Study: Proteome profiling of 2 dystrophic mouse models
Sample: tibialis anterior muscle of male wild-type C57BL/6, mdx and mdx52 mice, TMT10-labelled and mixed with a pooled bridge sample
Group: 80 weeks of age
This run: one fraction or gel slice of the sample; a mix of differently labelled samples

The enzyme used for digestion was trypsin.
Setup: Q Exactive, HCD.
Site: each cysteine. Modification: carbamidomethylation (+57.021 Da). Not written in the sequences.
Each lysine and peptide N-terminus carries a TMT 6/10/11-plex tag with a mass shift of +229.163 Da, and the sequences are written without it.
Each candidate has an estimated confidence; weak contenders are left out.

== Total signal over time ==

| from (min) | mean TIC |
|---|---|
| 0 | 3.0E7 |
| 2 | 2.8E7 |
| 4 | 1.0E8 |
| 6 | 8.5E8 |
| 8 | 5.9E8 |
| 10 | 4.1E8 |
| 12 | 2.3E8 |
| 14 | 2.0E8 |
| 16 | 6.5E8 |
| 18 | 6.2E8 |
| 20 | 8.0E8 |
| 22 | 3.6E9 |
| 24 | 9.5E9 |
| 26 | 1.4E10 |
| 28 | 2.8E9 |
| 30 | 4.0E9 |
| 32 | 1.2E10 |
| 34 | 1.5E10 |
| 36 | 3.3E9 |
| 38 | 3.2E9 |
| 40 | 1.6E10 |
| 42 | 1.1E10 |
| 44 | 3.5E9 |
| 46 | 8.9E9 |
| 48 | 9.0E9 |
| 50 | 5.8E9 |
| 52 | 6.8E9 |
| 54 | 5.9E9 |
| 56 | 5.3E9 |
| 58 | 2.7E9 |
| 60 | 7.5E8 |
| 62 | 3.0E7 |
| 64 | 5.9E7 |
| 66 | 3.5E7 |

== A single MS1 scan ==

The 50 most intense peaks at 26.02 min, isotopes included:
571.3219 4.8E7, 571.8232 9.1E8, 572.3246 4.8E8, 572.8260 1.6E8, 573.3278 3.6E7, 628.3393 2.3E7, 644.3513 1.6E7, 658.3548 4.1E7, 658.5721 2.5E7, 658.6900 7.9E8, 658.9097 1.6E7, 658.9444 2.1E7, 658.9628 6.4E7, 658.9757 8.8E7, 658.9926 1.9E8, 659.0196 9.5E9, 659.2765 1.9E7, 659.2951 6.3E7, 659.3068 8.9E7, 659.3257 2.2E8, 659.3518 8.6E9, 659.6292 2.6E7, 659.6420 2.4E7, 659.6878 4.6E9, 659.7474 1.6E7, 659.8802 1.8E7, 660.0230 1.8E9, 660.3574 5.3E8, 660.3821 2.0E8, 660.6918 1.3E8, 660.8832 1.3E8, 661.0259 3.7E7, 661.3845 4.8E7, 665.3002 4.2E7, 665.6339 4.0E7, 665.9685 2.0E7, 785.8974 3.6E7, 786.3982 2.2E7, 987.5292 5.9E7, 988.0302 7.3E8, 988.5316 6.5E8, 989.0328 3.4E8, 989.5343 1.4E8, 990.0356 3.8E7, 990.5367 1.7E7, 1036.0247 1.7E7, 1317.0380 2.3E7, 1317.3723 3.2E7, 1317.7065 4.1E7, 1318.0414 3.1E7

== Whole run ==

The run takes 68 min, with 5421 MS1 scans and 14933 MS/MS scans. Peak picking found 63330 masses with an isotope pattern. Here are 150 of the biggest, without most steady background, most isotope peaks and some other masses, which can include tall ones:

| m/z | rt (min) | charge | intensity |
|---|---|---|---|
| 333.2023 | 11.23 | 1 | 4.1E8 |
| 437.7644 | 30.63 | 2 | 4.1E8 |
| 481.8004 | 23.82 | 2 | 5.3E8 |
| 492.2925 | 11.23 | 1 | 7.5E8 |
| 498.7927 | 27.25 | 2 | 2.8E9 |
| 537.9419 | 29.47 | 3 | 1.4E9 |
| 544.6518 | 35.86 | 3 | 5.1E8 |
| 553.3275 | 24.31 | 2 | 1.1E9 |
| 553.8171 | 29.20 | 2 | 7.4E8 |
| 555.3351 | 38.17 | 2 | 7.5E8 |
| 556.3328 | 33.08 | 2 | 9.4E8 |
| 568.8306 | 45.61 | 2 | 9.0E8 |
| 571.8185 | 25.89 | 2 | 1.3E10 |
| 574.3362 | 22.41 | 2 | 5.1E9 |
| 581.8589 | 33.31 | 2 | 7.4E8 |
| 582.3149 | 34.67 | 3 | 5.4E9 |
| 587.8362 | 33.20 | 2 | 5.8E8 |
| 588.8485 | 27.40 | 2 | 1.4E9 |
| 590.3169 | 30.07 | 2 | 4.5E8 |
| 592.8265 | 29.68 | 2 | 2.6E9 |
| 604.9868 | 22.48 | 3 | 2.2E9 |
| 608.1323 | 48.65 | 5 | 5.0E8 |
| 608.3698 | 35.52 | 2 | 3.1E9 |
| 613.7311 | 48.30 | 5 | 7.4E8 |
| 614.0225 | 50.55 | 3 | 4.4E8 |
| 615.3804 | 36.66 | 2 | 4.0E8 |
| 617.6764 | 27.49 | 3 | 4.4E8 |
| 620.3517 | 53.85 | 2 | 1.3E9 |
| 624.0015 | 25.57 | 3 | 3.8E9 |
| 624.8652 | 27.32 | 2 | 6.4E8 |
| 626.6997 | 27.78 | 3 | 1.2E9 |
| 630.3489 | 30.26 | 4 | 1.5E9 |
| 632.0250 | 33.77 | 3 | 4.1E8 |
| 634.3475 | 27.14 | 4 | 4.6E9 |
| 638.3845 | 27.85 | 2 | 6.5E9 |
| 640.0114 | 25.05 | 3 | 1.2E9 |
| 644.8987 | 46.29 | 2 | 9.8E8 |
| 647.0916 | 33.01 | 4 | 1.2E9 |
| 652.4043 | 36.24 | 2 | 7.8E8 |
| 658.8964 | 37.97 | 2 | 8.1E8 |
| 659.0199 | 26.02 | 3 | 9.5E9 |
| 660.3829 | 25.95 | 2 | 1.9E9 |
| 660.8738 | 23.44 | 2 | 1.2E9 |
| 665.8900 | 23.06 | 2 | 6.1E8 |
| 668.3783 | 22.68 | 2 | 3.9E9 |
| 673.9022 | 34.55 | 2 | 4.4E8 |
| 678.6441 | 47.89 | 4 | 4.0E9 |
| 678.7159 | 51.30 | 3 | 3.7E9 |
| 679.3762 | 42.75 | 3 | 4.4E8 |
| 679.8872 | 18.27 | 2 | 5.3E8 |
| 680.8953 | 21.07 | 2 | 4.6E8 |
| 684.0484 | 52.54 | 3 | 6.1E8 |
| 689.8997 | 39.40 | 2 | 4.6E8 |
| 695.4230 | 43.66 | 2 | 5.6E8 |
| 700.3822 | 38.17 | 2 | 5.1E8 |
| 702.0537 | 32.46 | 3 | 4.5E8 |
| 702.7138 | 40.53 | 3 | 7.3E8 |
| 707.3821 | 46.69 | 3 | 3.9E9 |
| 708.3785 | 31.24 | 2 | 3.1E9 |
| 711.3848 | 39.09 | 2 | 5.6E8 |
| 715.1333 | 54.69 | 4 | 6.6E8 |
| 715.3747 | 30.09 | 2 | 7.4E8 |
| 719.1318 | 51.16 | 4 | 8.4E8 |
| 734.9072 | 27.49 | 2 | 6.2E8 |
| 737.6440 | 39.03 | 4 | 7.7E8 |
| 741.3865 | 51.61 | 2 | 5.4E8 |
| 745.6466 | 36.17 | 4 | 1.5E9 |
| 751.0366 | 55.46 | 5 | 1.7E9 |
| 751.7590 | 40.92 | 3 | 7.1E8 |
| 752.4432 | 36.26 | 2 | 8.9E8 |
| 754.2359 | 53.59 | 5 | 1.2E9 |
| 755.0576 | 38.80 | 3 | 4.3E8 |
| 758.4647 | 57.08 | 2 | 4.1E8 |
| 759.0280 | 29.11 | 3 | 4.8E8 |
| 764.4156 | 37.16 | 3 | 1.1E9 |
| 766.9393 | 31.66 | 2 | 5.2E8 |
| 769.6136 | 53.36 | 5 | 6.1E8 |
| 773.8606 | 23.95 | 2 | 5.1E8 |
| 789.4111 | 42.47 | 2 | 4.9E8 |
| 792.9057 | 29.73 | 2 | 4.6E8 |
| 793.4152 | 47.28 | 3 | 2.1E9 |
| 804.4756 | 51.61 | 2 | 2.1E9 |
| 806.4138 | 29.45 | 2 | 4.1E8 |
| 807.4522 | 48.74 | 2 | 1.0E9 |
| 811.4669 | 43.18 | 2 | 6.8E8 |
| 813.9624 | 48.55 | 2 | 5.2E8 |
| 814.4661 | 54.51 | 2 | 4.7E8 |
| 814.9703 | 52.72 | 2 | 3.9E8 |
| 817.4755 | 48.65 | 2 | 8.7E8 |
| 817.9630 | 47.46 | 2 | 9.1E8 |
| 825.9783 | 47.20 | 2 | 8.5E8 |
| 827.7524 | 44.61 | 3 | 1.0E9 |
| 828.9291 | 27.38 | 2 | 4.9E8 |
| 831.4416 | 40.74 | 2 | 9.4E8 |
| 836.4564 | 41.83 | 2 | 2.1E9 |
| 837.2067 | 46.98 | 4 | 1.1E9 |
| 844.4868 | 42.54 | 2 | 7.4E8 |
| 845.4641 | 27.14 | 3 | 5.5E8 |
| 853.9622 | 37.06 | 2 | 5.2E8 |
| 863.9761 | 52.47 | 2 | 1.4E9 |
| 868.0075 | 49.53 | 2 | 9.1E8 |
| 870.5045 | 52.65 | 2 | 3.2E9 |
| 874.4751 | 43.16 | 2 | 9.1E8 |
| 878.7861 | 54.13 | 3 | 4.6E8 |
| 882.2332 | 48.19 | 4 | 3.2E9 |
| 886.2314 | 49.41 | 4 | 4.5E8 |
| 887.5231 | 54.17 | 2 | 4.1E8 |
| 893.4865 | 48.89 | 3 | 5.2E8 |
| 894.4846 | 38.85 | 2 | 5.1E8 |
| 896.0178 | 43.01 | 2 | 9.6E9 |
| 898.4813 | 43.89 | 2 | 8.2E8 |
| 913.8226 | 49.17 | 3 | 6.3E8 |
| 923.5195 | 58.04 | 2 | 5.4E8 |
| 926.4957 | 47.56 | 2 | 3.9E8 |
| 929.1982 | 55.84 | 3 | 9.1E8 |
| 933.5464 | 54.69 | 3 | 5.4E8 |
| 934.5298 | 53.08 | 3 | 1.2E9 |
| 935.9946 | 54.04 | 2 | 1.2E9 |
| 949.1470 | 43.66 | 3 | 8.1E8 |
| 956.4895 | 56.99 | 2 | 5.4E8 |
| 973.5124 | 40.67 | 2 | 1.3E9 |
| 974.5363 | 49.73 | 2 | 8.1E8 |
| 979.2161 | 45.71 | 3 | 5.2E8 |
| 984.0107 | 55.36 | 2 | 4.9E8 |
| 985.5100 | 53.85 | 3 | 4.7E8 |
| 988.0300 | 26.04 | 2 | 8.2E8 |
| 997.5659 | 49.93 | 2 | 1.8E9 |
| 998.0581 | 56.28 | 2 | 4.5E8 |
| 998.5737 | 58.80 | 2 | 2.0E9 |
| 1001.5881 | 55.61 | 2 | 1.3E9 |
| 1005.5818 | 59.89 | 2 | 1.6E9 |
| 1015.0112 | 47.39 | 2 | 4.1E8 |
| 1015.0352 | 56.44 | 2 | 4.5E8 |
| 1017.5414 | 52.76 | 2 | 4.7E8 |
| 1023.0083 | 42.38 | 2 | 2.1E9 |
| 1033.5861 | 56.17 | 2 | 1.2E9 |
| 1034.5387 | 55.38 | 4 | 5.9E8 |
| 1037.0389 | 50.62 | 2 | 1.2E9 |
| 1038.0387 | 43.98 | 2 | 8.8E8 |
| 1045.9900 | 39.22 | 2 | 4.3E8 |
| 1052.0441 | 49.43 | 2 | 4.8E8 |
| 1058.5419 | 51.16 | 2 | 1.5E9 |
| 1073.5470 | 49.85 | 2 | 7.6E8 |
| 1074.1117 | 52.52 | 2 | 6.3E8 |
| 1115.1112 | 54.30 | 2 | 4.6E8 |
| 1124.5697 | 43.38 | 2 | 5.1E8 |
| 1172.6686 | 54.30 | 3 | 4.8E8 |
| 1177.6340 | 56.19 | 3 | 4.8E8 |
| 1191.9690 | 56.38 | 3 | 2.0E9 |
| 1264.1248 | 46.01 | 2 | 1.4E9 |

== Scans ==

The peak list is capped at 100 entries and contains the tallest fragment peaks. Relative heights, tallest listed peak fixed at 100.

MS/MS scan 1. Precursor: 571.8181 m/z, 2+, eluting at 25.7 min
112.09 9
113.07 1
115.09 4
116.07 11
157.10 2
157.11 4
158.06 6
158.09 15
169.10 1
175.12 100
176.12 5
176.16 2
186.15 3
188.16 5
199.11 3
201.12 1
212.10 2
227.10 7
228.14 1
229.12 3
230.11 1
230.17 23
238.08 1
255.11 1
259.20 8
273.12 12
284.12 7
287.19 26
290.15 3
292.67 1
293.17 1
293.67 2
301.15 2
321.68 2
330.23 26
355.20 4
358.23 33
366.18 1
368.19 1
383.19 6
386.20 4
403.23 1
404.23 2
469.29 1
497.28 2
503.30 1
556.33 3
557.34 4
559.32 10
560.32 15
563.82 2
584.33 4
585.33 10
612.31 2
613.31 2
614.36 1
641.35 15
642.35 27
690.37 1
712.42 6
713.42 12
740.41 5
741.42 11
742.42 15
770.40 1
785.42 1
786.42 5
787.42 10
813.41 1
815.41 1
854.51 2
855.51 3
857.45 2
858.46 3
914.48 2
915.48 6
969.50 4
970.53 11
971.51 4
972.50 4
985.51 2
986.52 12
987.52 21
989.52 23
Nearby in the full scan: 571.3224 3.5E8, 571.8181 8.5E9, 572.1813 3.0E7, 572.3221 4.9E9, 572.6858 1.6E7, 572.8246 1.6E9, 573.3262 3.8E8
Matched peaks: 112.09: R-NH3 immonium; 157.10: GV internal; 157.11: y1-H2O; 158.09: y1-NH3; 169.10: AP internal; 175.12: y1; 199.11: PE-CO internal; 201.12: ID-CO internal; 227.10: PE internal; 229.12: ID internal; 230.17: intact tag; 259.20: a1; 273.12: y2-NH3; 284.12: PEG internal; 287.19: b1; 290.15: y2; 330.23: a2; 358.23: b2; 383.19: PEGV internal; 386.20: y3-NH3; 403.23: y3; 556.33: a4; 559.32: y5; 584.33: b4; 641.35: b5; 712.42: a6; 740.41: b6; 785.42: y7
Proposed peptides:
#1 GAPEGVIDR	90%
Source protein: Sarcoplasmic/endoplasmic reticulum calcium ATPase 1 (Atp2a1, Q8R429) (or a close relative)

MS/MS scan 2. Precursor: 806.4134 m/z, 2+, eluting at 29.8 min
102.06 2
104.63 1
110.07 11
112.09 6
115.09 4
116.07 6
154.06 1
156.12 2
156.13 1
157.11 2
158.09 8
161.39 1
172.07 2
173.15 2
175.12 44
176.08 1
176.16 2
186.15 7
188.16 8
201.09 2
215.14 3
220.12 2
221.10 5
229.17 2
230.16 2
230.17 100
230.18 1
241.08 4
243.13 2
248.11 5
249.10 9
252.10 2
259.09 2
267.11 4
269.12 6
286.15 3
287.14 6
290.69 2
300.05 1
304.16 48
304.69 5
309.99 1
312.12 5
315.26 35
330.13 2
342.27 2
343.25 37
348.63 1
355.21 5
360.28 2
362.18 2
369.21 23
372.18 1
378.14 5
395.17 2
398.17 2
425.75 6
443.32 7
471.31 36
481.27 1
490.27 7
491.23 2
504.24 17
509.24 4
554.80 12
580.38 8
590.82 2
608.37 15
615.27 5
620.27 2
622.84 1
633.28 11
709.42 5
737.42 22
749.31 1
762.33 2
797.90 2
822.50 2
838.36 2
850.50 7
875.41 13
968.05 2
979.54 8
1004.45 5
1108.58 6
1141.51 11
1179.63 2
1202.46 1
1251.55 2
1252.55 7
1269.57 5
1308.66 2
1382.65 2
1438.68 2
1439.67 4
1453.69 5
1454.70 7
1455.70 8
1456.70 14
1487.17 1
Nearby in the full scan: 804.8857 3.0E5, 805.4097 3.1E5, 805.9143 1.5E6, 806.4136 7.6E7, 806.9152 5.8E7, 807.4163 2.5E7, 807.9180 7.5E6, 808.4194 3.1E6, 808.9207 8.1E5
Matched peaks: 102.06: E immonium; 110.07: H immonium; 112.09: R-NH3 immonium; 157.11: y1-H2O; 158.09: y1-NH3; 175.12: y1; 201.09: EA internal; 215.14: EL-CO internal; 230.17: intact tag; 241.08: EE-H2O internal; 243.13: EL internal; 249.10: HE-H2O internal; 259.09: EE internal; 267.11: HE internal; 286.15: y2-H2O; 287.14: y2-NH3; 304.16: y2; 312.12: EEA-H2O internal; 315.26: a1; 330.13: EEA internal; 343.25: b1; 372.18: ELE internal; 395.17: QHE internal; 425.75: b5^2+; 443.32: a2; 471.31: b2; 481.27: b6-H2O^2+; 490.27: b6^2+; 504.24: y4; 509.24: HELE internal; 554.80: b7^2+; 580.38: a3; 608.37: b3; 615.27: y5-H2O; 633.28: y5; 709.42: a4; 737.42: b4; 762.33: y6; 797.90: parent-NH3^2+; 822.50: a5; 850.50: b5; 875.41: y7; 979.54: b6; 1004.45: y8; 1108.58: b7; 1141.51: y9; 1179.63: b8; 1251.55: y10-H2O; 1252.55: y10-NH3; 1269.57: y10; 1308.66: b9
Proposed peptides:
#1 IQHELEEAEER	50%
#2 LQHELEEAEER	50%
The I/L forms fit the peaks equally well.
Source protein: Myosin-4 (Myh4, Q5SX39) (or a close relative)

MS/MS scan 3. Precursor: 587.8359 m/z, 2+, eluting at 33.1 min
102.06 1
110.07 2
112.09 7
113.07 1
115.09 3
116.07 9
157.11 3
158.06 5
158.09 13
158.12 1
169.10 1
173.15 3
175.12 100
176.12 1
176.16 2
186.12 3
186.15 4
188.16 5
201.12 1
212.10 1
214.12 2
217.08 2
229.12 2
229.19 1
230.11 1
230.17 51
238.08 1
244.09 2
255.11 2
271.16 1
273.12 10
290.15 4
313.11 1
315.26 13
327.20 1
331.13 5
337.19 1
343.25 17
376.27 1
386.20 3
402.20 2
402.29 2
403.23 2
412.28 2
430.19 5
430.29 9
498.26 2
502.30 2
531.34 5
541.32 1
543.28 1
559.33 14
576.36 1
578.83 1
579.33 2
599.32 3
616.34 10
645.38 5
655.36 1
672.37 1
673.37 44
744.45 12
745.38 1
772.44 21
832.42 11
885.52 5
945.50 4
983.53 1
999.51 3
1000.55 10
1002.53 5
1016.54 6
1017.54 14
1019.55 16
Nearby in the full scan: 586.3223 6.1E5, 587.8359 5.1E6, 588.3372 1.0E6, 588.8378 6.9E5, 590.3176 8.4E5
Matched peaks: 102.06: E immonium; 112.09: R-NH3 immonium; 157.11: y1-H2O; 158.09: y1-NH3; 175.12: y1; 186.12: NV-CO internal; 201.12: ID-CO internal; 214.12: NV internal; 217.08: SE internal; 229.12: ID internal; 230.17: intact tag; 244.09: EN internal; 273.12: y2-NH3; 290.15: y2; 313.11: SEN-H2O internal; 315.26: a1; 327.20: NVI internal; 331.13: SEN internal; 343.25: b1; 386.20: y3-NH3; 402.29: a2; 403.23: y3; 412.28: b2-H2O; 430.19: SENV internal; 430.29: b2; 502.30: y4; 531.34: a3; 541.32: b3-H2O; 559.33: b3; 578.83: parent-H2O^2+; 579.33: parent-NH3^2+; 599.32: y5-NH3; 616.34: y5; 645.38: a4; 655.36: b4-H2O; 673.37: b4; 744.45: a5; 745.38: y6; 772.44: b5; 832.42: y7; 885.52: b6; 983.53: b7-NH3; 1000.55: b7
Proposed peptides:
#1 LSENVIDR	99%
Source protein: MICOS complex subunit Mic19 (Chchd3, Q9CRB9)

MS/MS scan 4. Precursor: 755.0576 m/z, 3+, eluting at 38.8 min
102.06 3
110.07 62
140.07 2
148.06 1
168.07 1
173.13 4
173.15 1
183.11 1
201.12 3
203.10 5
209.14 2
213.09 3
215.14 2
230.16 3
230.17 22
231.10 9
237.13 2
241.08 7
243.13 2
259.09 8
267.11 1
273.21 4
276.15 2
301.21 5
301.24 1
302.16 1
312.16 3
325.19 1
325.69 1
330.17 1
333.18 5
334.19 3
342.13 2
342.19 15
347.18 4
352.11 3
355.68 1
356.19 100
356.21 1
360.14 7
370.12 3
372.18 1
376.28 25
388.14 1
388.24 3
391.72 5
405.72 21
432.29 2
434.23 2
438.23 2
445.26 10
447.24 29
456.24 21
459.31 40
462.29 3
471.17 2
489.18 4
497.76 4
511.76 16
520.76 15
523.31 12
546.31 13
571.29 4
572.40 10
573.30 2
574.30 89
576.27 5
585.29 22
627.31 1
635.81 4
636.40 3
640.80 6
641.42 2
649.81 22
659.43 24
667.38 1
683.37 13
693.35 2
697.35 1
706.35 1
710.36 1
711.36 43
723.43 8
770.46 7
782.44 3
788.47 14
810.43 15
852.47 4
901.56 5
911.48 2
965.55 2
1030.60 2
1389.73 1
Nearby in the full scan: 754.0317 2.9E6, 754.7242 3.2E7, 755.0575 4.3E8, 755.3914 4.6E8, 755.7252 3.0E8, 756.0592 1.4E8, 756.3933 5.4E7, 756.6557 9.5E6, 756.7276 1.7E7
Matched peaks: 102.06: E immonium; 110.07: H immonium; 173.13: VT-CO internal; 183.11: VT-H2O internal; 201.12: VT internal; 203.10: TE-CO internal; 209.14: HV-CO internal; 213.09: TE-H2O internal; 215.14: EI-CO internal; 230.17: intact tag; 231.10: TE internal; 237.13: HV internal; 241.08: EE-H2O internal; 243.13: EI internal; 259.09: EE internal; 267.11: EH internal; 273.21: a1; 301.21: b1; 312.16: VTE-H2O internal; 330.17: VTE internal; 342.13: TEE-H2O internal; 347.18: b5-H2O^2+; 356.19: b5^2+; 360.14: TEE internal; 370.12: EEE-H2O internal; 372.18: EEI internal; 376.28: y1; 388.14: EEE internal; 388.24: b2; 405.72: b6^2+; 445.26: b3; 447.24: b7-H2O^2+; 456.24: b7^2+; 459.31: y2-CH4SO; 489.18: TEEE internal; 511.76: b8-H2O^2+; 520.76: b8^2+; 523.31: y2; 546.31: a4; 572.40: y3-CH4SO; 574.30: b4; 585.29: b9^2+; 636.40: y3; 640.80: b10-H2O^2+; 649.81: b10^2+; 659.43: y4-CH4SO; 683.37: a5; 693.35: b5-H2O; 697.35: b11-H2O^2+; 706.35: b11^2+; 711.36: b5; 723.43: y4; 782.44: a6; 788.47: y5-CH4SO; 810.43: b6; 852.47: y5; 901.56: y6-CH4SO; 911.48: b7; 965.55: y6; 1030.60: y7-CH4SO; 1389.73: y10-CH4SO
Proposed peptides:
#1 ASGEHVTEEEIESLM[Oxidation]K	99%
Source protein: Troponin C, skeletal muscle (Tnnc2, P20801)

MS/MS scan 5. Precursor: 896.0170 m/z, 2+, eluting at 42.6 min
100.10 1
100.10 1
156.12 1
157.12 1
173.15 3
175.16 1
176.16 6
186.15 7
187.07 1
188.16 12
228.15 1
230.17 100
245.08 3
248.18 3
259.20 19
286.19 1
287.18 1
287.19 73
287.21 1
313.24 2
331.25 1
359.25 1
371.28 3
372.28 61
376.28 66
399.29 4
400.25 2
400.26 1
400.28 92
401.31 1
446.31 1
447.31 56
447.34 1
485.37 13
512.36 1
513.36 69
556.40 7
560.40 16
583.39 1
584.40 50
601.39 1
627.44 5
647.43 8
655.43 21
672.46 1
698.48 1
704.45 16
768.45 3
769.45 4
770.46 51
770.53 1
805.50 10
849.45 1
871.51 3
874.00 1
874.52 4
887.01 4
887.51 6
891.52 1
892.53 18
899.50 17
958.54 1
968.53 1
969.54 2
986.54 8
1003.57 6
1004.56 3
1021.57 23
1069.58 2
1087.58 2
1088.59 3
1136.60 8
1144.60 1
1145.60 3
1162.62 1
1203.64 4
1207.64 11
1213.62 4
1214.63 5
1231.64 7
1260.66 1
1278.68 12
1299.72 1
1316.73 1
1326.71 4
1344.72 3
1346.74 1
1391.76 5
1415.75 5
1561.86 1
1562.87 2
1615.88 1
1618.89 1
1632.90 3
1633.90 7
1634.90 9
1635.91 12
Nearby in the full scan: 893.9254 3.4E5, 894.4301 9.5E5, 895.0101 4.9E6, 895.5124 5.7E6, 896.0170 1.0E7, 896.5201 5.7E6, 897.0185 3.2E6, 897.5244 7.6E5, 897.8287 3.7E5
Matched peaks: 187.07: AD internal; 230.17: intact tag; 245.08: DE internal; 259.20: a1; 287.19: b1; 359.25: y1-NH3; 372.28: a2; 376.28: y1; 400.28: b2; 447.31: y2; 485.37: a3; 513.36: b3; 556.40: a4; 560.40: y3; 584.40: b4; 627.44: a5; 647.43: y4; 655.43: b5; 704.45: y5; 770.46: b6; 805.50: y6; 871.51: a7; 874.52: y7-H2O; 887.01: parent-H2O^2+; 887.51: parent-H2O^2+ iso1; 892.53: y7; 899.50: b7; 958.54: a8; 968.53: b8-H2O; 969.54: b8-H2O iso1; 986.54: b8; 1003.57: y8-H2O; 1004.56: y8-NH3; 1021.57: y8; 1069.58: b9-H2O; 1087.58: b9; 1136.60: y9; 1144.60: b10; 1203.64: a11; 1207.64: y10; 1213.62: b11-H2O; 1214.63: b11-H2O iso1; 1231.64: b11; 1260.66: y11-H2O; 1278.68: y11; 1316.73: a12; 1326.71: b12-H2O; 1344.72: b12; 1391.76: y12; 1415.75: b13
Proposed peptides:
#1 GILAADESTGSIAK	99%
Source protein: Fructose-bisphosphate aldolase A (Aldoa, P05064)

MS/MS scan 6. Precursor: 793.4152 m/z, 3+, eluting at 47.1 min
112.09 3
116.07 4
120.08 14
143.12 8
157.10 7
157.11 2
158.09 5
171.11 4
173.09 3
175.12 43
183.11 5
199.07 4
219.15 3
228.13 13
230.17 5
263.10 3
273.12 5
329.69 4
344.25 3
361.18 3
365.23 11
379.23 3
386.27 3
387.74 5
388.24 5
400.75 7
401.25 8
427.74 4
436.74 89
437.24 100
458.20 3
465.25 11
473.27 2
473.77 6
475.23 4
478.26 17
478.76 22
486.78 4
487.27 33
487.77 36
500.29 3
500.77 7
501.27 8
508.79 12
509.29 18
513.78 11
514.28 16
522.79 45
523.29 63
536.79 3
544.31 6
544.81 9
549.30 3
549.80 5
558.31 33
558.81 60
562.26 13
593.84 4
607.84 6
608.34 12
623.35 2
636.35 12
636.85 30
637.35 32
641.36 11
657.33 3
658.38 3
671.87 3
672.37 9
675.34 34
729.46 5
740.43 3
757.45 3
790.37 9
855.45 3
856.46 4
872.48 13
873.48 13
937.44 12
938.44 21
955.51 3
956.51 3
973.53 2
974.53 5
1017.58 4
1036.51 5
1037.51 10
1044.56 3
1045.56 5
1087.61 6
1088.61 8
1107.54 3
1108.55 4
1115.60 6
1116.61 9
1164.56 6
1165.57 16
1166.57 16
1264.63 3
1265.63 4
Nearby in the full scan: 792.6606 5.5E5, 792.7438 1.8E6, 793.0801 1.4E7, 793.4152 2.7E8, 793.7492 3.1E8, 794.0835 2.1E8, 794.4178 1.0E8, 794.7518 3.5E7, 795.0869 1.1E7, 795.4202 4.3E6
Matched peaks: 112.09: R-NH3 immonium; 120.08: F immonium; 143.12: AV-CO internal; 157.10: GV internal; 157.11: y1-H2O; 158.09: y1-NH3; 171.11: AV internal; 173.09: TA internal; 175.12: y1; 228.13: AVG internal; 230.17: intact tag; 263.10: FD internal; 273.12: y2-NH3; 329.69: b5^2+; 361.18: y3; 379.23: b6^2+; 386.27: b1; 427.74: b7-H2O^2+; 436.74: b7^2+; 458.20: y4-NH3; 475.23: y4; 478.26: b8-H2O^2+; 487.27: b8^2+; 487.77: b8^2+ iso1; 513.78: b9-H2O^2+; 522.79: b9^2+; 549.30: b10-H2O^2+; 558.31: b10^2+; 562.26: y5; 607.84: b11^2+; 636.35: b12^2+; 641.36: b5-NH3; 657.33: y6-H2O; 658.38: b5; 671.87: b13^2+; 675.34: y6; 729.46: a6; 740.43: b6-NH3; 757.45: b6; 790.37: y7; 855.45: b7-NH3; 872.48: b7; 873.48: b7 iso1; 937.44: y8; 955.51: b8-H2O; 956.51: b8-H2O iso1; 973.53: b8; 1036.51: y9; 1044.56: b9; 1087.61: a10; 1088.61: a10 iso1; 1107.54: y10; 1115.60: b10; 1164.56: y11
Proposed peptides:
#1 RGTGGVDTAAVGAVFDISNADR	99%
Source protein: Creatine kinase M-type (Ckm, P07310)

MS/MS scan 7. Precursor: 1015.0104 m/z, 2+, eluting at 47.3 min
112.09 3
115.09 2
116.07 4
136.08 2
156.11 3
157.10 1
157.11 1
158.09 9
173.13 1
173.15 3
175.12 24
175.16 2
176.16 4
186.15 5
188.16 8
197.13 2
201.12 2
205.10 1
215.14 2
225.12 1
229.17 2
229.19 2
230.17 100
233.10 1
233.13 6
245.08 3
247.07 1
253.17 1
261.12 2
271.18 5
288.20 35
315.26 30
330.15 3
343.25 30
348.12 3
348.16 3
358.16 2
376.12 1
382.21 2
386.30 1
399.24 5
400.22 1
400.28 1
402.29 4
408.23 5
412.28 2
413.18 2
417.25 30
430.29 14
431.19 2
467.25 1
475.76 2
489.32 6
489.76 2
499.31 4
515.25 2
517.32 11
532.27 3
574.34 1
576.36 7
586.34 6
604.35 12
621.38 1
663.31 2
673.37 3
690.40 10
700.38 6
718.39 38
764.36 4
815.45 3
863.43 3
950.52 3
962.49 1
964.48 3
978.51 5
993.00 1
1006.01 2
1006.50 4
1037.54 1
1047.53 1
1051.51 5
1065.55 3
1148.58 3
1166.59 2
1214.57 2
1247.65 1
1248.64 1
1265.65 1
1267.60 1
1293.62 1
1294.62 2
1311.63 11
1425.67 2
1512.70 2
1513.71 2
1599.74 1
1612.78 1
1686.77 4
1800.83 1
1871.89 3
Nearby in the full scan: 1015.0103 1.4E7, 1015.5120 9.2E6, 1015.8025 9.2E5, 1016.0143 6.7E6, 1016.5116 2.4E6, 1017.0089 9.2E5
Matched peaks: 112.09: R-NH3 immonium; 136.08: Y immonium; 157.11: y1-H2O; 158.09: y1-NH3; 173.13: TV-CO internal; 175.12: y1; 201.12: TV internal; 205.10: TM-CO internal; 230.17: intact tag; 233.10: TM internal; 233.13: PY-CO internal; 245.08: DE internal; 247.07: MD internal; 261.12: PY internal; 271.18: y2-NH3; 288.20: y2; 315.26: a1; 330.15: PYS-H2O internal; 343.25: b1; 348.12: TMD internal; 348.16: PYS internal; 358.16: DEL internal; 376.12: MDE internal; 399.24: y3-H2O; 400.22: y3-NH3; 402.29: a2; 412.28: b2-H2O; 417.25: y3; 430.29: b2; 489.32: a3; 499.31: b3-H2O; 515.25: y4-NH3; 517.32: b3; 532.27: y4; 576.36: a4; 586.34: b4-H2O; 604.35: b4; 663.31: y5; 690.40: a5; 700.38: b5-H2O; 718.39: b5; 764.36: y6; 815.45: b6; 863.43: y7; 950.52: a7; 964.48: y8; 978.51: b7; 1006.01: parent-H2O^2+; 1006.50: parent-NH3^2+; 1037.54: a8; 1047.53: b8-H2O; 1051.51: y9; 1065.55: b8; 1148.58: b9-H2O; 1166.59: b9; 1214.57: y10; 1247.65: b10-H2O; 1248.64: b10-NH3; 1265.65: b10; 1293.62: y11-H2O; 1294.62: y11-H2O iso1; 1311.63: y11; 1425.67: y12; 1512.70: y13; 1513.71: y13 iso1; 1599.74: y14; 1612.78: b13; 1686.77: y15
Proposed peptides:
#1 ISSSNPYSTVTMDELR	99%
Source protein: Alpha-actinin-2 (Actn2, Q9JI91)

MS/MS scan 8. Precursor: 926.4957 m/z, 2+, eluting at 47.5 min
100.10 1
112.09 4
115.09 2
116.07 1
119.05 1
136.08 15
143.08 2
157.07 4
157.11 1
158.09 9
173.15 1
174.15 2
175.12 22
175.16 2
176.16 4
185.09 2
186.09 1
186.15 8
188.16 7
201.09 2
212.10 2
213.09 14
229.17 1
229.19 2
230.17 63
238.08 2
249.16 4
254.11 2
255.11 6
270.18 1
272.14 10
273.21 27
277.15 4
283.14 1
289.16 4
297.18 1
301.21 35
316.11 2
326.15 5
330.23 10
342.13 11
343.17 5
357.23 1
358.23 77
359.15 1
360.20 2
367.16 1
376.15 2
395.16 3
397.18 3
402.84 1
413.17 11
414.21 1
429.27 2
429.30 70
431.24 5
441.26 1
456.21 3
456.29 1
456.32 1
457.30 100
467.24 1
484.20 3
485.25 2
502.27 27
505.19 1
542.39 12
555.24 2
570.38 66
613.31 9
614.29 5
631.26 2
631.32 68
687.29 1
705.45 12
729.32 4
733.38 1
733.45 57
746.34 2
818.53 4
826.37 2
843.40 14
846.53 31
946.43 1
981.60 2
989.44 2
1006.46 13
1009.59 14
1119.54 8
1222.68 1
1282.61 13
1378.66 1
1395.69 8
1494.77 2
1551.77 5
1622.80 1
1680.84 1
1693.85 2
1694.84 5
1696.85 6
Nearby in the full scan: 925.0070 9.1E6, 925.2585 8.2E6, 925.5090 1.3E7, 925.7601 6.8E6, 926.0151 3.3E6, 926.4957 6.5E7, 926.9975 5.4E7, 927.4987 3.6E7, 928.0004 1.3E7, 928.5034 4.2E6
Matched peaks: 112.09: R-NH3 immonium; 115.09: AA-CO internal; 136.08: Y immonium; 143.08: AA internal; 157.11: y1-H2O; 158.09: y1-NH3; 175.12: y1; 185.09: PD-CO internal; 186.09: AN internal; 201.09: EA internal; 213.09: PD internal; 230.17: intact tag; 249.16: IY-CO internal; 270.18: GVI internal; 272.14: y2-NH3; 273.21: a1; 277.15: IY internal; 289.16: y2; 301.21: b1; 316.11: DEA internal; 330.23: a2; 342.13: PDE internal; 343.17: y3-NH3; 358.23: b2; 360.20: y3; 376.15: YPD internal; 413.17: PDEA internal; 414.21: y4-NH3; 429.30: a3; 431.24: y4; 457.30: b3; 484.20: PDEAA internal; 485.25: y5-NH3; 502.27: y5; 505.19: YPDE internal; 542.39: a4; 555.24: PDEAAA internal; 570.38: b4; 613.31: y6-H2O; 614.29: y6-NH3; 631.32: y6; 705.45: a5; 729.32: y7-NH3; 733.45: b5; 746.34: y7; 818.53: a6; 826.37: y8-NH3; 843.40: y8; 846.53: b6; 981.60: a7; 989.44: y9-NH3; 1006.46: y9; 1009.59: b7; 1119.54: y10; 1282.61: y11; 1378.66: y12-NH3; 1395.69: y12; 1494.77: y13; 1551.77: y14
Proposed peptides:
#1 AGVIYIYPDEAAANR	99%
Source protein: AMP deaminase 1 (Ampd1, Q3V1D3)

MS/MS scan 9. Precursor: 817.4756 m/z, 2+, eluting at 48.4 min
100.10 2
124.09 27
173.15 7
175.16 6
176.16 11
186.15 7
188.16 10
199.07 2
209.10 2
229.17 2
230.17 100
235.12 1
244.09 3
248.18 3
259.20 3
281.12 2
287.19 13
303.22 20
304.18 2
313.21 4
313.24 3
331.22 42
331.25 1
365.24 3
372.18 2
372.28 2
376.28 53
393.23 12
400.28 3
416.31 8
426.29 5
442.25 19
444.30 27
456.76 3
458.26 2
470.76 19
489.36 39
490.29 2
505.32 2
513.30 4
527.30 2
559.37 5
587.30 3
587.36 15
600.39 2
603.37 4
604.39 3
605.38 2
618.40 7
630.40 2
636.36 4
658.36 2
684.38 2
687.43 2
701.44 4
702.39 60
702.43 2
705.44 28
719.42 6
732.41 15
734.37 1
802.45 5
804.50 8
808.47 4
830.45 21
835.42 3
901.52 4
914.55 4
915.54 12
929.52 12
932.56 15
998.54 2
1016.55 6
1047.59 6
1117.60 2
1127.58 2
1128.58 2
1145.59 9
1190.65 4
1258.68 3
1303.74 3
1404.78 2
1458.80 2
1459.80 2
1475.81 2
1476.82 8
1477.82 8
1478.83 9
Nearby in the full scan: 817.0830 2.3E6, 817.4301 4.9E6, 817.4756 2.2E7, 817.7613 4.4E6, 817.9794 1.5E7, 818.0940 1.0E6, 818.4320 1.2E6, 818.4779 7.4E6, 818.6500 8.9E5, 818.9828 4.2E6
Matched peaks: 230.17: intact tag; 244.09: DQ internal; 303.22: a1; 331.22: b1; 372.18: LE[Methyl]D internal; 376.28: y1; 416.31: a2; 426.29: b2-H2O; 444.30: b2; 489.36: y2; 559.37: a3; 587.36: b3; 600.39: y3-H2O; 618.40: y3; 684.38: b4-H2O; 687.43: y4-H2O; 702.39: b4; 705.44: y4; 802.45: a5; 804.50: y5; 808.47: parent-H2O^2+; 830.45: b5; 901.52: a6; 914.55: y6-H2O; 915.54: y6-NH3; 929.52: b6; 932.56: y6; 998.54: b7-H2O; 1016.55: b7; 1047.59: y7; 1117.60: a8; 1127.58: b8-H2O; 1128.58: b8-H2O iso1; 1145.59: b8; 1190.65: y8; 1258.68: b9; 1303.74: y9
Proposed peptides:
#1 TLE[Methyl]DQVSELK	90%
Source protein: Myosin-1 (Myh1, Q5SX40) (or a close relative)

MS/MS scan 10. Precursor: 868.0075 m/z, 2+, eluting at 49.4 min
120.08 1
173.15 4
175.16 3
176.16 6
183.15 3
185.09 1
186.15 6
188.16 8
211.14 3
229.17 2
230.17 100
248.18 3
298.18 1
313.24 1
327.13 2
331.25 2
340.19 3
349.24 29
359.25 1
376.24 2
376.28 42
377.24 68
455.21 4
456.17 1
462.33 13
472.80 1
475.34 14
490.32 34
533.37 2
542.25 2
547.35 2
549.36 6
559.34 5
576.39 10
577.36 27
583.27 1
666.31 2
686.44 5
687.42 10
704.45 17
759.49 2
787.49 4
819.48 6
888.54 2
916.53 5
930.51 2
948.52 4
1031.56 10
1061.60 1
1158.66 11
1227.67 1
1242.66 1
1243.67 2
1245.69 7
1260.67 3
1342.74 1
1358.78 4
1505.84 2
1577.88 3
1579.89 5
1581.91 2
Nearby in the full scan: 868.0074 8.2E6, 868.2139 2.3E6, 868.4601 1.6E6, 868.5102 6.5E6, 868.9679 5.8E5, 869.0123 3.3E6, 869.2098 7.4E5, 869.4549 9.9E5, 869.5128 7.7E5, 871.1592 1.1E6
Matched peaks: 120.08: F immonium; 183.15: PL-CO internal; 185.09: SP internal; 211.14: PL internal; 230.17: intact tag; 298.18: ISP internal; 340.19: PLE internal; 349.24: a1; 359.25: y1-NH3; 376.28: y1; 377.24: b1; 455.21: PLED internal; 462.33: a2; 475.34: y2; 490.32: b2; 549.36: a3; 559.34: b3-H2O; 576.39: y3; 577.36: b3; 583.27: PLEDQ internal; 686.44: y4-H2O; 687.42: y4-NH3; 704.45: y4; 759.49: a5; 787.49: b5; 819.48: y5; 888.54: a6; 916.53: b6; 930.51: y6-H2O; 948.52: y6; 1031.56: b7; 1061.60: y7; 1158.66: y8; 1227.67: y9-H2O; 1242.66: b9-H2O; 1243.67: b9-H2O iso1; 1245.69: y9; 1260.67: b9; 1358.78: y10
Proposed peptides:
#1 FISPLEDQTVK	99%
Source protein: Titin (Ttn, A2ASS6)

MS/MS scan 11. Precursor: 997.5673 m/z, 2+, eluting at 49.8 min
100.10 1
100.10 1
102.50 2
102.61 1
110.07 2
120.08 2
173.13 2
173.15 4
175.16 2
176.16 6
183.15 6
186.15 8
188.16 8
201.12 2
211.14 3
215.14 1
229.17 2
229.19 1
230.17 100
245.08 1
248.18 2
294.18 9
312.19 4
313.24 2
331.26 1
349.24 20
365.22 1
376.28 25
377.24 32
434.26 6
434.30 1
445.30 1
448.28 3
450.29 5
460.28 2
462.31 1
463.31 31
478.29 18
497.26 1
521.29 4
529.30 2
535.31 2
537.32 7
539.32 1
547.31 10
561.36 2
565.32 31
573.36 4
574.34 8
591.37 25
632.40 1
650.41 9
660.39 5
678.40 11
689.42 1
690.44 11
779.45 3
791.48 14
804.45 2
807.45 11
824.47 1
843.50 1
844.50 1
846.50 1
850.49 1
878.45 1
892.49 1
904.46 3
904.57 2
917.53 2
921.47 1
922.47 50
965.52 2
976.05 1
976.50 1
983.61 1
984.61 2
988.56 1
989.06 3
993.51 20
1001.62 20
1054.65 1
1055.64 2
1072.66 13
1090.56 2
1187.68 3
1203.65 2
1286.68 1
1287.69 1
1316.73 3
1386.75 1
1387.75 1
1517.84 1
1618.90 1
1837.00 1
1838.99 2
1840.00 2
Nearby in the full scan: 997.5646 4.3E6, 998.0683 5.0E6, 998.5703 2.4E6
Matched peaks: 120.08: F immonium; 173.13: SI-CO internal; 183.15: PI-CO internal; 201.12: SI internal; 211.14: PI internal; 215.14: IT internal; 230.17: intact tag; 245.08: ED internal; 294.18: PIT-H2O internal; 312.19: PIT internal; 349.24: a1; 376.28: y1; 377.24: b1; 445.30: y2-H2O; 450.29: a2; 460.28: b2-H2O; 463.31: y2; 478.29: b2; 537.32: a3; 539.32: PITVQ internal; 547.31: b3-H2O; 565.32: b3; 573.36: y3-H2O; 574.34: y3-NH3; 591.37: y3; 650.41: a4; 660.39: b4-H2O; 678.40: b4; 690.44: y4; 779.45: a5; 791.48: y5; 807.45: b5; 904.46: b6-H2O; 904.57: y6; 922.47: b6; 965.52: a7; 983.61: y7-H2O; 988.56: parent-H2O^2+; 989.06: parent-NH3^2+; 993.51: b7; 1001.62: y7; 1054.65: y8-H2O; 1055.64: y8-NH3; 1072.66: y8; 1090.56: b8; 1187.68: y9; 1203.65: b9; 1286.68: b10-H2O; 1287.69: b10-H2O iso1; 1316.73: y10
Proposed peptides:
#1 FTSIEDAPITVQSK	99%
Source protein: Nebulin (Neb, A0A571BF58)

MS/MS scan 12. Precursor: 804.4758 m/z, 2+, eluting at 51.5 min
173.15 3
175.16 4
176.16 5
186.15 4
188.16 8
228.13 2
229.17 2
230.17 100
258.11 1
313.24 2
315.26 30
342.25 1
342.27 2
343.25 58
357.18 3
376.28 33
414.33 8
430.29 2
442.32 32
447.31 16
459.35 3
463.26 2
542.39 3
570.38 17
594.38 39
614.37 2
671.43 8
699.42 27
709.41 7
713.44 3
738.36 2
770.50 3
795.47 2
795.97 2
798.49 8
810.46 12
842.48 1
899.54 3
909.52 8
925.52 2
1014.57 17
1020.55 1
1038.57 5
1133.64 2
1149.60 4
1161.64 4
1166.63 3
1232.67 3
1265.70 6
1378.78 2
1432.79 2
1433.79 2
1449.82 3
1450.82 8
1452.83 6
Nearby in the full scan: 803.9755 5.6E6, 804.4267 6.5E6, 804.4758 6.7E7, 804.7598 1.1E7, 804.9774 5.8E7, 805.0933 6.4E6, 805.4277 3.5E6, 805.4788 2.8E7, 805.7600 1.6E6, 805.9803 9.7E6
Matched peaks: 228.13: VQ internal; 230.17: intact tag; 258.11: QE internal; 315.26: a1; 343.25: b1; 357.18: VQE internal; 376.28: y1; 414.33: a2; 430.29: y2-NH3; 442.32: b2; 447.31: y2; 542.39: a3; 570.38: b3; 594.38: y3; 671.43: a4; 699.42: b4; 709.41: y4; 770.50: a5; 795.47: parent-H2O^2+; 795.97: parent-NH3^2+; 798.49: b5; 810.46: y5; 899.54: b6; 909.52: y6; 1014.57: b7; 1020.55: y7-H2O; 1038.57: y7; 1133.64: a8; 1149.60: y8-NH3; 1161.64: b8; 1166.63: y8; 1232.67: b9; 1265.70: y9
Proposed peptides:
#1 LVQEVTDFAK	99%
Source protein: Albumin (Alb, P07724)
Looks chimeric with: SLPSVETLGCTSVICSDK (3+), giving 614.37: b4; 713.44: b5; 738.36: y4; 842.48: b6

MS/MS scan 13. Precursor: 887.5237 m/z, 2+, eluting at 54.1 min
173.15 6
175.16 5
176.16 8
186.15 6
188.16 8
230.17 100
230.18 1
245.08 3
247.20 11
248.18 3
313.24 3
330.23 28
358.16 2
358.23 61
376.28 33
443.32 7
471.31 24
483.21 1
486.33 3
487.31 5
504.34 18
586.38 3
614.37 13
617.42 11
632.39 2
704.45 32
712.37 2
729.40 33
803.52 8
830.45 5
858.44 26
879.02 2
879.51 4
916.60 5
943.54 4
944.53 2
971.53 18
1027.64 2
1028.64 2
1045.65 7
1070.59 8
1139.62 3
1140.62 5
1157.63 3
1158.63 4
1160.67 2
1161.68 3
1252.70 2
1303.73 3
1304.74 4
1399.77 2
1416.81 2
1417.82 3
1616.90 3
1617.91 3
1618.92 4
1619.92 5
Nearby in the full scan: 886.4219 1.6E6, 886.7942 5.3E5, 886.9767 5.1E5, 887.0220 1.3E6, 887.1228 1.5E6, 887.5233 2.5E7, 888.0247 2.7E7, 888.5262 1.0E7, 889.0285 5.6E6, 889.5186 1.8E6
Matched peaks: 230.17: intact tag; 245.08: DE internal; 330.23: a1; 358.16: DEL internal; 358.23: b1; 376.28: y1; 443.32: a2; 471.31: b2; 486.33: y2-H2O; 487.31: y2-NH3; 504.34: y2; 586.38: a3; 614.37: b3; 617.42: y3; 704.45: y4; 712.37: b4-NH3; 729.40: b4; 803.52: y5; 830.45: a5; 858.44: b5; 879.02: parent-NH3^2+; 879.51: parent-NH3^2+ iso1; 916.60: y6; 971.53: b6; 1027.64: y7-H2O; 1045.65: y7; 1070.59: b7; 1139.62: b8-H2O; 1157.63: b8; 1160.67: y8; 1252.70: b9-H2O; 1303.73: y9; 1304.74: y9 iso1; 1416.81: y10; 1417.82: y10 iso1
Proposed peptides:
#1 QLE[Methyl]DELVSLQK	90%
Source protein: Tropomyosin alpha-1 chain (Tpm1, P58771)

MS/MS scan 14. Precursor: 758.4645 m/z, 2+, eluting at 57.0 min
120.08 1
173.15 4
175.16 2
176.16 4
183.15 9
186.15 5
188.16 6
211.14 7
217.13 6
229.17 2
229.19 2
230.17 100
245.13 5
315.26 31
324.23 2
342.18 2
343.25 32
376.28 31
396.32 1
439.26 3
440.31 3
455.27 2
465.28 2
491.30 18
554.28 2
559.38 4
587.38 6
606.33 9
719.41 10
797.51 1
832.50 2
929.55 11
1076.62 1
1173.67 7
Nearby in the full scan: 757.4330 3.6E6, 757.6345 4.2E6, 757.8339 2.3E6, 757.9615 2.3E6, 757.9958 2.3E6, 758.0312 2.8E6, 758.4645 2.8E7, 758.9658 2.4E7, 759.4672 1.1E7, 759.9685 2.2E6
Matched peaks: 120.08: F immonium; 183.15: PI-CO internal; 211.14: PI internal; 217.13: PF-CO internal; 230.17: intact tag; 245.13: PF internal; 315.26: a1; 324.23: PII internal; 342.18: PFP internal; 343.25: b1; 376.28: y1; 439.26: PIID internal; 440.31: b2; 455.27: PFPI internal; 465.28: y6^2+; 491.30: y2; 554.28: PIIDD internal; 559.38: a3; 587.38: b3; 606.33: y3; 719.41: y4; 797.51: b5; 832.50: y5; 929.55: y6; 1076.62: y7; 1173.67: y8
Proposed peptides:
#1 LPFPIIDDK	99%
Source protein: Peroxiredoxin-6 (Prdx6, O08709)

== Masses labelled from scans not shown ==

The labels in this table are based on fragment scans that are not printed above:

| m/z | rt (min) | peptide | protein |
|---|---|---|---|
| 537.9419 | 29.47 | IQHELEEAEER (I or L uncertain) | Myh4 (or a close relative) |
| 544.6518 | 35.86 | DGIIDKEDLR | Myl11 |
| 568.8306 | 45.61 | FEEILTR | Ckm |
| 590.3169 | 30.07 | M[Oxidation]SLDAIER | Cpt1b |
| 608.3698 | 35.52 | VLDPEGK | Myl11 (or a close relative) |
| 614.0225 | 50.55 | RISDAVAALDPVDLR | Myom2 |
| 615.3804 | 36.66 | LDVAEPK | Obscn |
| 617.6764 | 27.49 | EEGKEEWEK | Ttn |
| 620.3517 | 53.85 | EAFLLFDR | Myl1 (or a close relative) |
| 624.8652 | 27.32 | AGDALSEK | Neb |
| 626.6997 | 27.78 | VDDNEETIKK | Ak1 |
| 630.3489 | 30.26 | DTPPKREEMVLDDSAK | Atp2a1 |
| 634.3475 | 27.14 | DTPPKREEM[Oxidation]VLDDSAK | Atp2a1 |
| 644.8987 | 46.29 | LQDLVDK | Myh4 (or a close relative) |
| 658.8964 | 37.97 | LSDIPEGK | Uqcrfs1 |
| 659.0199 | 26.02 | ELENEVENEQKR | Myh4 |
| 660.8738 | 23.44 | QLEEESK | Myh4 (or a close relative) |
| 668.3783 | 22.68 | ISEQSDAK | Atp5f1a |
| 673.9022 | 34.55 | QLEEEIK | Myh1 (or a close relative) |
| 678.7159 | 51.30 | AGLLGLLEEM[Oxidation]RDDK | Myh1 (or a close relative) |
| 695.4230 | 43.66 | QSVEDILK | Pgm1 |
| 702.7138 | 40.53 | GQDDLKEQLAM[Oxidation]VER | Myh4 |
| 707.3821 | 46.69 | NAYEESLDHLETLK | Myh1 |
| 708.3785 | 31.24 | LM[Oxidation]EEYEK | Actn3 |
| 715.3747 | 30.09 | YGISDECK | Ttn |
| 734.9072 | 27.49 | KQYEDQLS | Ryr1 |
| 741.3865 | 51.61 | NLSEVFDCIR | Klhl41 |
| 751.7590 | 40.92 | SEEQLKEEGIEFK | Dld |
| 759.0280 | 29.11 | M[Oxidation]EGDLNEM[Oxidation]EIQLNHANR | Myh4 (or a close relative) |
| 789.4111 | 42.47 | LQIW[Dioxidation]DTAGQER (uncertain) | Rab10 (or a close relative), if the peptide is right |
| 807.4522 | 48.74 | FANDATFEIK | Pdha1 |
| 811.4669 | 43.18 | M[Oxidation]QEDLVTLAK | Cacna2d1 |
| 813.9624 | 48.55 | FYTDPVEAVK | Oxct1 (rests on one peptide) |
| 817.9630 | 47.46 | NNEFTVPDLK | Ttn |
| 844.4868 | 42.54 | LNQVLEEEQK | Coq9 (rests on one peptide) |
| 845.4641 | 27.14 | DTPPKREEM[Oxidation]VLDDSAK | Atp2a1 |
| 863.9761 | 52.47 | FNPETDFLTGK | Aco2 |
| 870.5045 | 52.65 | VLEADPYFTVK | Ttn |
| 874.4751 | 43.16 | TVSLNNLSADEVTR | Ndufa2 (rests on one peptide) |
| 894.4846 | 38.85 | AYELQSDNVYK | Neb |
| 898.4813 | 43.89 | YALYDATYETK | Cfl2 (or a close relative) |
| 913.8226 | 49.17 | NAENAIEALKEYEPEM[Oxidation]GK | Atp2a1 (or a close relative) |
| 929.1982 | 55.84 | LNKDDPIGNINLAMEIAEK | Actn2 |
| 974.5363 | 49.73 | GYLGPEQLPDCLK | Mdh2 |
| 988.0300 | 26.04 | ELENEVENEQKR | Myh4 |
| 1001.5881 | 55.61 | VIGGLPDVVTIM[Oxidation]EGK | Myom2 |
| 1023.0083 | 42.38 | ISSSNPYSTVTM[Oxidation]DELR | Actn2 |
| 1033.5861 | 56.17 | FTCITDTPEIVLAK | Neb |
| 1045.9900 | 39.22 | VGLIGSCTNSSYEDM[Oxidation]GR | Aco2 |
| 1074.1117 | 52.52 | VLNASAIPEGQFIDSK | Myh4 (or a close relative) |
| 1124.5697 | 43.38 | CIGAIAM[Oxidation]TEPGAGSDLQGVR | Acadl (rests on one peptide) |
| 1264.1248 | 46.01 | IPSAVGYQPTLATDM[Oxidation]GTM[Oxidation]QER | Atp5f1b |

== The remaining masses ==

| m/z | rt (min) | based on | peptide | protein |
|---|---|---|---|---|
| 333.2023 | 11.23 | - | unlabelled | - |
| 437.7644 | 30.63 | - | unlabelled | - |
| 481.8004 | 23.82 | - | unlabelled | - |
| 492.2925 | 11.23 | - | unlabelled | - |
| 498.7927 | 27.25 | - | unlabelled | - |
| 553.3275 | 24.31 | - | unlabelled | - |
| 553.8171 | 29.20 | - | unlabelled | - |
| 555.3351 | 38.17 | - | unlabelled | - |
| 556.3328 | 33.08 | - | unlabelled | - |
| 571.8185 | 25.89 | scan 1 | GAPEGVIDR | Atp2a1 (or a close relative) |
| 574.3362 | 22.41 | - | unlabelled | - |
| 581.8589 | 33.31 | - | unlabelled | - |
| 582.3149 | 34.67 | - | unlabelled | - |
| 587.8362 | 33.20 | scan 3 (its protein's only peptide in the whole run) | LSENVIDR | Chchd3 (rests on one peptide) |
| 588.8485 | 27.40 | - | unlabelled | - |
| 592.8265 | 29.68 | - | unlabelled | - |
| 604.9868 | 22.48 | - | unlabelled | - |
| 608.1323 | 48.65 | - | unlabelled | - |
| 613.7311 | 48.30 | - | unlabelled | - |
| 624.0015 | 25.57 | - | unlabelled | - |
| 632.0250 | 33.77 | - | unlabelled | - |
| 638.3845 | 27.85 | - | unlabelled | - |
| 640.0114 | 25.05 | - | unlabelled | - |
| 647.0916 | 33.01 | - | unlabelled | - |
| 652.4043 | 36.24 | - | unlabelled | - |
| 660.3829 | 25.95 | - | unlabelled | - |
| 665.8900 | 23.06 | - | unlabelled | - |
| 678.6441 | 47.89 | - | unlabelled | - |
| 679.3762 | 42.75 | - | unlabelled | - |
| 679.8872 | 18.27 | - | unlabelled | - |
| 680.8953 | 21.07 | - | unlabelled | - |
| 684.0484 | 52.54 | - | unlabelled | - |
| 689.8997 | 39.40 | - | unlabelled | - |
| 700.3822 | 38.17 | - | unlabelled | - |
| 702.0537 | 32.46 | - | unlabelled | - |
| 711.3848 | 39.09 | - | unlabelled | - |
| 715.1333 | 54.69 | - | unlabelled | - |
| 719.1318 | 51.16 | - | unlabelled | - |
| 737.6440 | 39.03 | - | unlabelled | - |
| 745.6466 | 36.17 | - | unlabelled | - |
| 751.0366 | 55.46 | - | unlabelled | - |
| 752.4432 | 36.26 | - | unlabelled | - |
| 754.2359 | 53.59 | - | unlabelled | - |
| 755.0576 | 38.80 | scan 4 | ASGEHVTEEEIESLM[Oxidation]K | Tnnc2 |
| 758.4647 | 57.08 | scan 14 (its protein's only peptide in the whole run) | LPFPIIDDK | Prdx6 (rests on one peptide) |
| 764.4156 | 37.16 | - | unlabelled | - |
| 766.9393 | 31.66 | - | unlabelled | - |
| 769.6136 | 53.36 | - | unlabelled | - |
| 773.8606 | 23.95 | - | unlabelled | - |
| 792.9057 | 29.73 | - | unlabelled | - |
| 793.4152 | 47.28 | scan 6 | RGTGGVDTAAVGAVFDISNADR | Ckm |
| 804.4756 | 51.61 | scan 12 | LVQEVTDFAK | Alb |
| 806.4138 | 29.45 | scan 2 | IQHELEEAEER (I or L uncertain) | Myh4 (or a close relative) |
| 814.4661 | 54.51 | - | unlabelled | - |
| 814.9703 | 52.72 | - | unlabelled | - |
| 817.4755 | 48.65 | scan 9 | TLE[Methyl]DQVSELK | Myh1 (or a close relative) |
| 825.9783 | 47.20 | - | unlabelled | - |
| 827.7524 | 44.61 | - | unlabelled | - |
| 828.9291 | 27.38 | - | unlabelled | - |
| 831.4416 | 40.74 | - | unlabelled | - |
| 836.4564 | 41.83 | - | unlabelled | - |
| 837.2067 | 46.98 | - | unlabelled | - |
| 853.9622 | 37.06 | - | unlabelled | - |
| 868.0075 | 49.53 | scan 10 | FISPLEDQTVK | Ttn |
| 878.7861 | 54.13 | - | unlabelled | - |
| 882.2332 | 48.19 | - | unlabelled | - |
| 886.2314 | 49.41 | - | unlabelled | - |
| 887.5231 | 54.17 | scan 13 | QLE[Methyl]DELVSLQK | Tpm1 |
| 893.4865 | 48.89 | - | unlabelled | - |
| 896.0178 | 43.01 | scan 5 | GILAADESTGSIAK | Aldoa |
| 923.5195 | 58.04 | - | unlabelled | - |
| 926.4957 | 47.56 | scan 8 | AGVIYIYPDEAAANR | Ampd1 |
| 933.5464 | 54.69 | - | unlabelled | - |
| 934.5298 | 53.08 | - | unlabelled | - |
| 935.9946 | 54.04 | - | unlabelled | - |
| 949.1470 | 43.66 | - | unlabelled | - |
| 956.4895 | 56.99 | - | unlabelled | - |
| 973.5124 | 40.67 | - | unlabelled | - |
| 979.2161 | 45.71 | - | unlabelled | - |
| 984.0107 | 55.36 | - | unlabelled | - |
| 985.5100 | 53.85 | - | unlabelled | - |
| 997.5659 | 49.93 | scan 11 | FTSIEDAPITVQSK | Neb |
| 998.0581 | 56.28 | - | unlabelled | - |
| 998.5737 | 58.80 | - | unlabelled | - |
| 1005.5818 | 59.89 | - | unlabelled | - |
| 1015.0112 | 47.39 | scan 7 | ISSSNPYSTVTMDELR | Actn2 |
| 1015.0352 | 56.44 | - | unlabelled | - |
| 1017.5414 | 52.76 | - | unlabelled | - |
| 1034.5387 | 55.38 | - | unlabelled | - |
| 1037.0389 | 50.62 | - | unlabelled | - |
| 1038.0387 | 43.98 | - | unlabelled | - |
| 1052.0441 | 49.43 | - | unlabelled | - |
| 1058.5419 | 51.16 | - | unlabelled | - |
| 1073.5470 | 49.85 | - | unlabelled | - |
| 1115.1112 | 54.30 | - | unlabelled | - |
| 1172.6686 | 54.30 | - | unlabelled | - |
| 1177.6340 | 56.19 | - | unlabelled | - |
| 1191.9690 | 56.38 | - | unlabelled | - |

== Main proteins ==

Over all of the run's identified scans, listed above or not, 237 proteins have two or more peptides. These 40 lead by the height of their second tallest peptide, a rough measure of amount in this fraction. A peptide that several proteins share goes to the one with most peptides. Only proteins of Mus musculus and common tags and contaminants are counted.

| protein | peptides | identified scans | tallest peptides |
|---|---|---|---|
| Myosin-4 (Myh4, Q5SX39) | 98 | 242 | 8.5E9 8.3E9 1.4E9 |
| Myosin-1 (Myh1, Q5SX40) | 28 | 72 | 7.0E9 5.4E9 3.9E9 |
| Sarcoplasmic/endoplasmic reticulum calcium ATPase 1 (Atp2a1, Q8R429) | 19 | 60 | 1.3E10 4.6E9 6.3E8 |
| Nebulin (Neb, A0A571BF58) | 74 | 92 | 1.8E9 1.2E9 6.4E8 |
| Titin (Ttn, A2ASS6) | 227 | 279 | 3.2E9 9.1E8 9.1E8 |
| Alpha-actinin-2 (Actn2, Q9JI91) | 12 | 21 | 2.1E9 9.1E8 1.6E7 |
| Creatine kinase M-type (Ckm, P07310) | 13 | 21 | 2.1E9 9.0E8 3.9E8 |
| Actin, alpha skeletal muscle (Acta1, P68134) | 17 | 29 | 8.4E8 7.2E8 5.7E8 |
| Myosin light chain 1/3, skeletal muscle isoform (Myl1, P05977) | 9 | 15 | 1.3E9 5.2E8 7.3E7 |
| Myosin regulatory light chain 11 (Myl11, P97457) | 13 | 22 | 3.1E9 5.1E8 2.5E8 |
| Myomesin 2 (Myom2, Q14BI5) | 17 | 28 | 1.3E9 4.4E8 8.0E7 |
| Aconitate hydratase, mitochondrial (Aco2, Q99KI0) | 11 | 12 | 1.4E9 4.3E8 2.6E8 |
| Tropomyosin alpha-1 chain (Tpm1, P58771) | 19 | 30 | 4.1E8 3.6E8 1.8E8 |
| Troponin C, skeletal muscle (Tnnc2, P20801) | 8 | 13 | 4.3E8 3.3E8 5.4E7 |
| Ryanodine receptor 1 (Ryr1, E9PZQ0) | 18 | 21 | 6.2E8 3.1E8 7.8E7 |
| AMP deaminase 1 (Ampd1, Q3V1D3) | 9 | 10 | 3.9E8 2.5E8 1.9E7 |
| Obscurin (Obscn, A2AAJ9) | 7 | 7 | 4.0E8 2.1E8 2.2E6 |
| ATP synthase F(1) complex catalytic subunit beta, mitochondrial (Atp5f1b, P56480) | 5 | 13 | 1.4E9 2.0E8 2.7E7 |
| Tropomyosin beta chain (Tpm2, P58774) | 15 | 17 | 2.6E8 1.9E8 1.1E8 |
| L-lactate dehydrogenase A chain (Ldha, P06151) | 5 | 6 | 2.8E8 1.7E8 7.4E6 |
| Peptidyl-prolyl cis-trans isomerase B (Ppib, P24369) | 2 | 2 | 1.9E8 1.6E8 |
| Fructose-bisphosphate aldolase A (Aldoa, P05064) | 15 | 30 | 9.6E9 1.5E8 3.7E7 |
| Keratin, type II cytoskeletal 1 (KRT1, P04264, Homo sapiens), a common contaminant | 8 | 9 | 2.0E8 1.5E8 1.4E8 |
| Glyceraldehyde-3-phosphate dehydrogenase (Gapdh, P16858) | 3 | 6 | 1.4E8 1.3E8 6.7E7 |
| ADP/ATP translocase 1 (Slc25a4, P48962) | 2 | 3 | 1.5E8 1.3E8 |
| Alpha-actinin-3 (Actn3, O88990) | 15 | 21 | 3.1E9 1.2E8 1.1E8 |
| Beta-enolase (Eno3, P21550) | 12 | 17 | 1.3E8 1.1E8 8.5E7 |
| ATP synthase F(1) complex subunit alpha, mitochondrial (Atp5f1a, Q03265) | 7 | 13 | 3.9E9 1.1E8 5.9E7 |
| Parvalbumin alpha (Pvalb, P32848) | 4 | 6 | 2.8E8 1.1E8 1.9E7 |
| Sarcalumenin (Srl, Q7TQ48) | 4 | 6 | 1.1E8 1.1E8 7.8E7 |
| Glycogen phosphorylase, muscle form (Pygm, Q9WUB3) | 17 | 19 | 9.9E7 9.9E7 7.6E7 |
| Pyruvate kinase PKM (Pkm, P52480) | 9 | 14 | 1.1E8 7.5E7 5.6E7 |
| Phosphoglycerate kinase 1 (Pgk1, P09411) | 3 | 5 | 3.9E8 6.9E7 3.4E6 |
| Albumin (Alb, P07724) | 9 | 9 | 2.1E9 6.5E7 4.3E7 |
| Myosin-binding protein C, slow-type (Mybpc1, Q6P6L5) | 11 | 12 | 2.7E8 6.2E7 5.1E7 |
| Desmin (Des, P31001) | 10 | 15 | 1.6E8 5.7E7 4.4E7 |
| Phosphorylase b kinase regulatory subunit beta (Phkb, Q7TSH2) | 5 | 7 | 1.7E8 5.3E7 9.6E6 |
| Filamin-C (Flnc, Q8VHX6) | 15 | 17 | 2.0E8 4.8E7 3.9E7 |
| Electrogenic aspartate/glutamate antiporter SLC25A12, mitochondrial (Slc25a12, Q8BH59) | 3 | 3 | 5.1E7 4.7E7 1.3E6 |
| Adenylate kinase isoenzyme 1 (Ak1, Q9R0Y5) | 6 | 8 | 1.2E9 4.4E7 1.6E7 |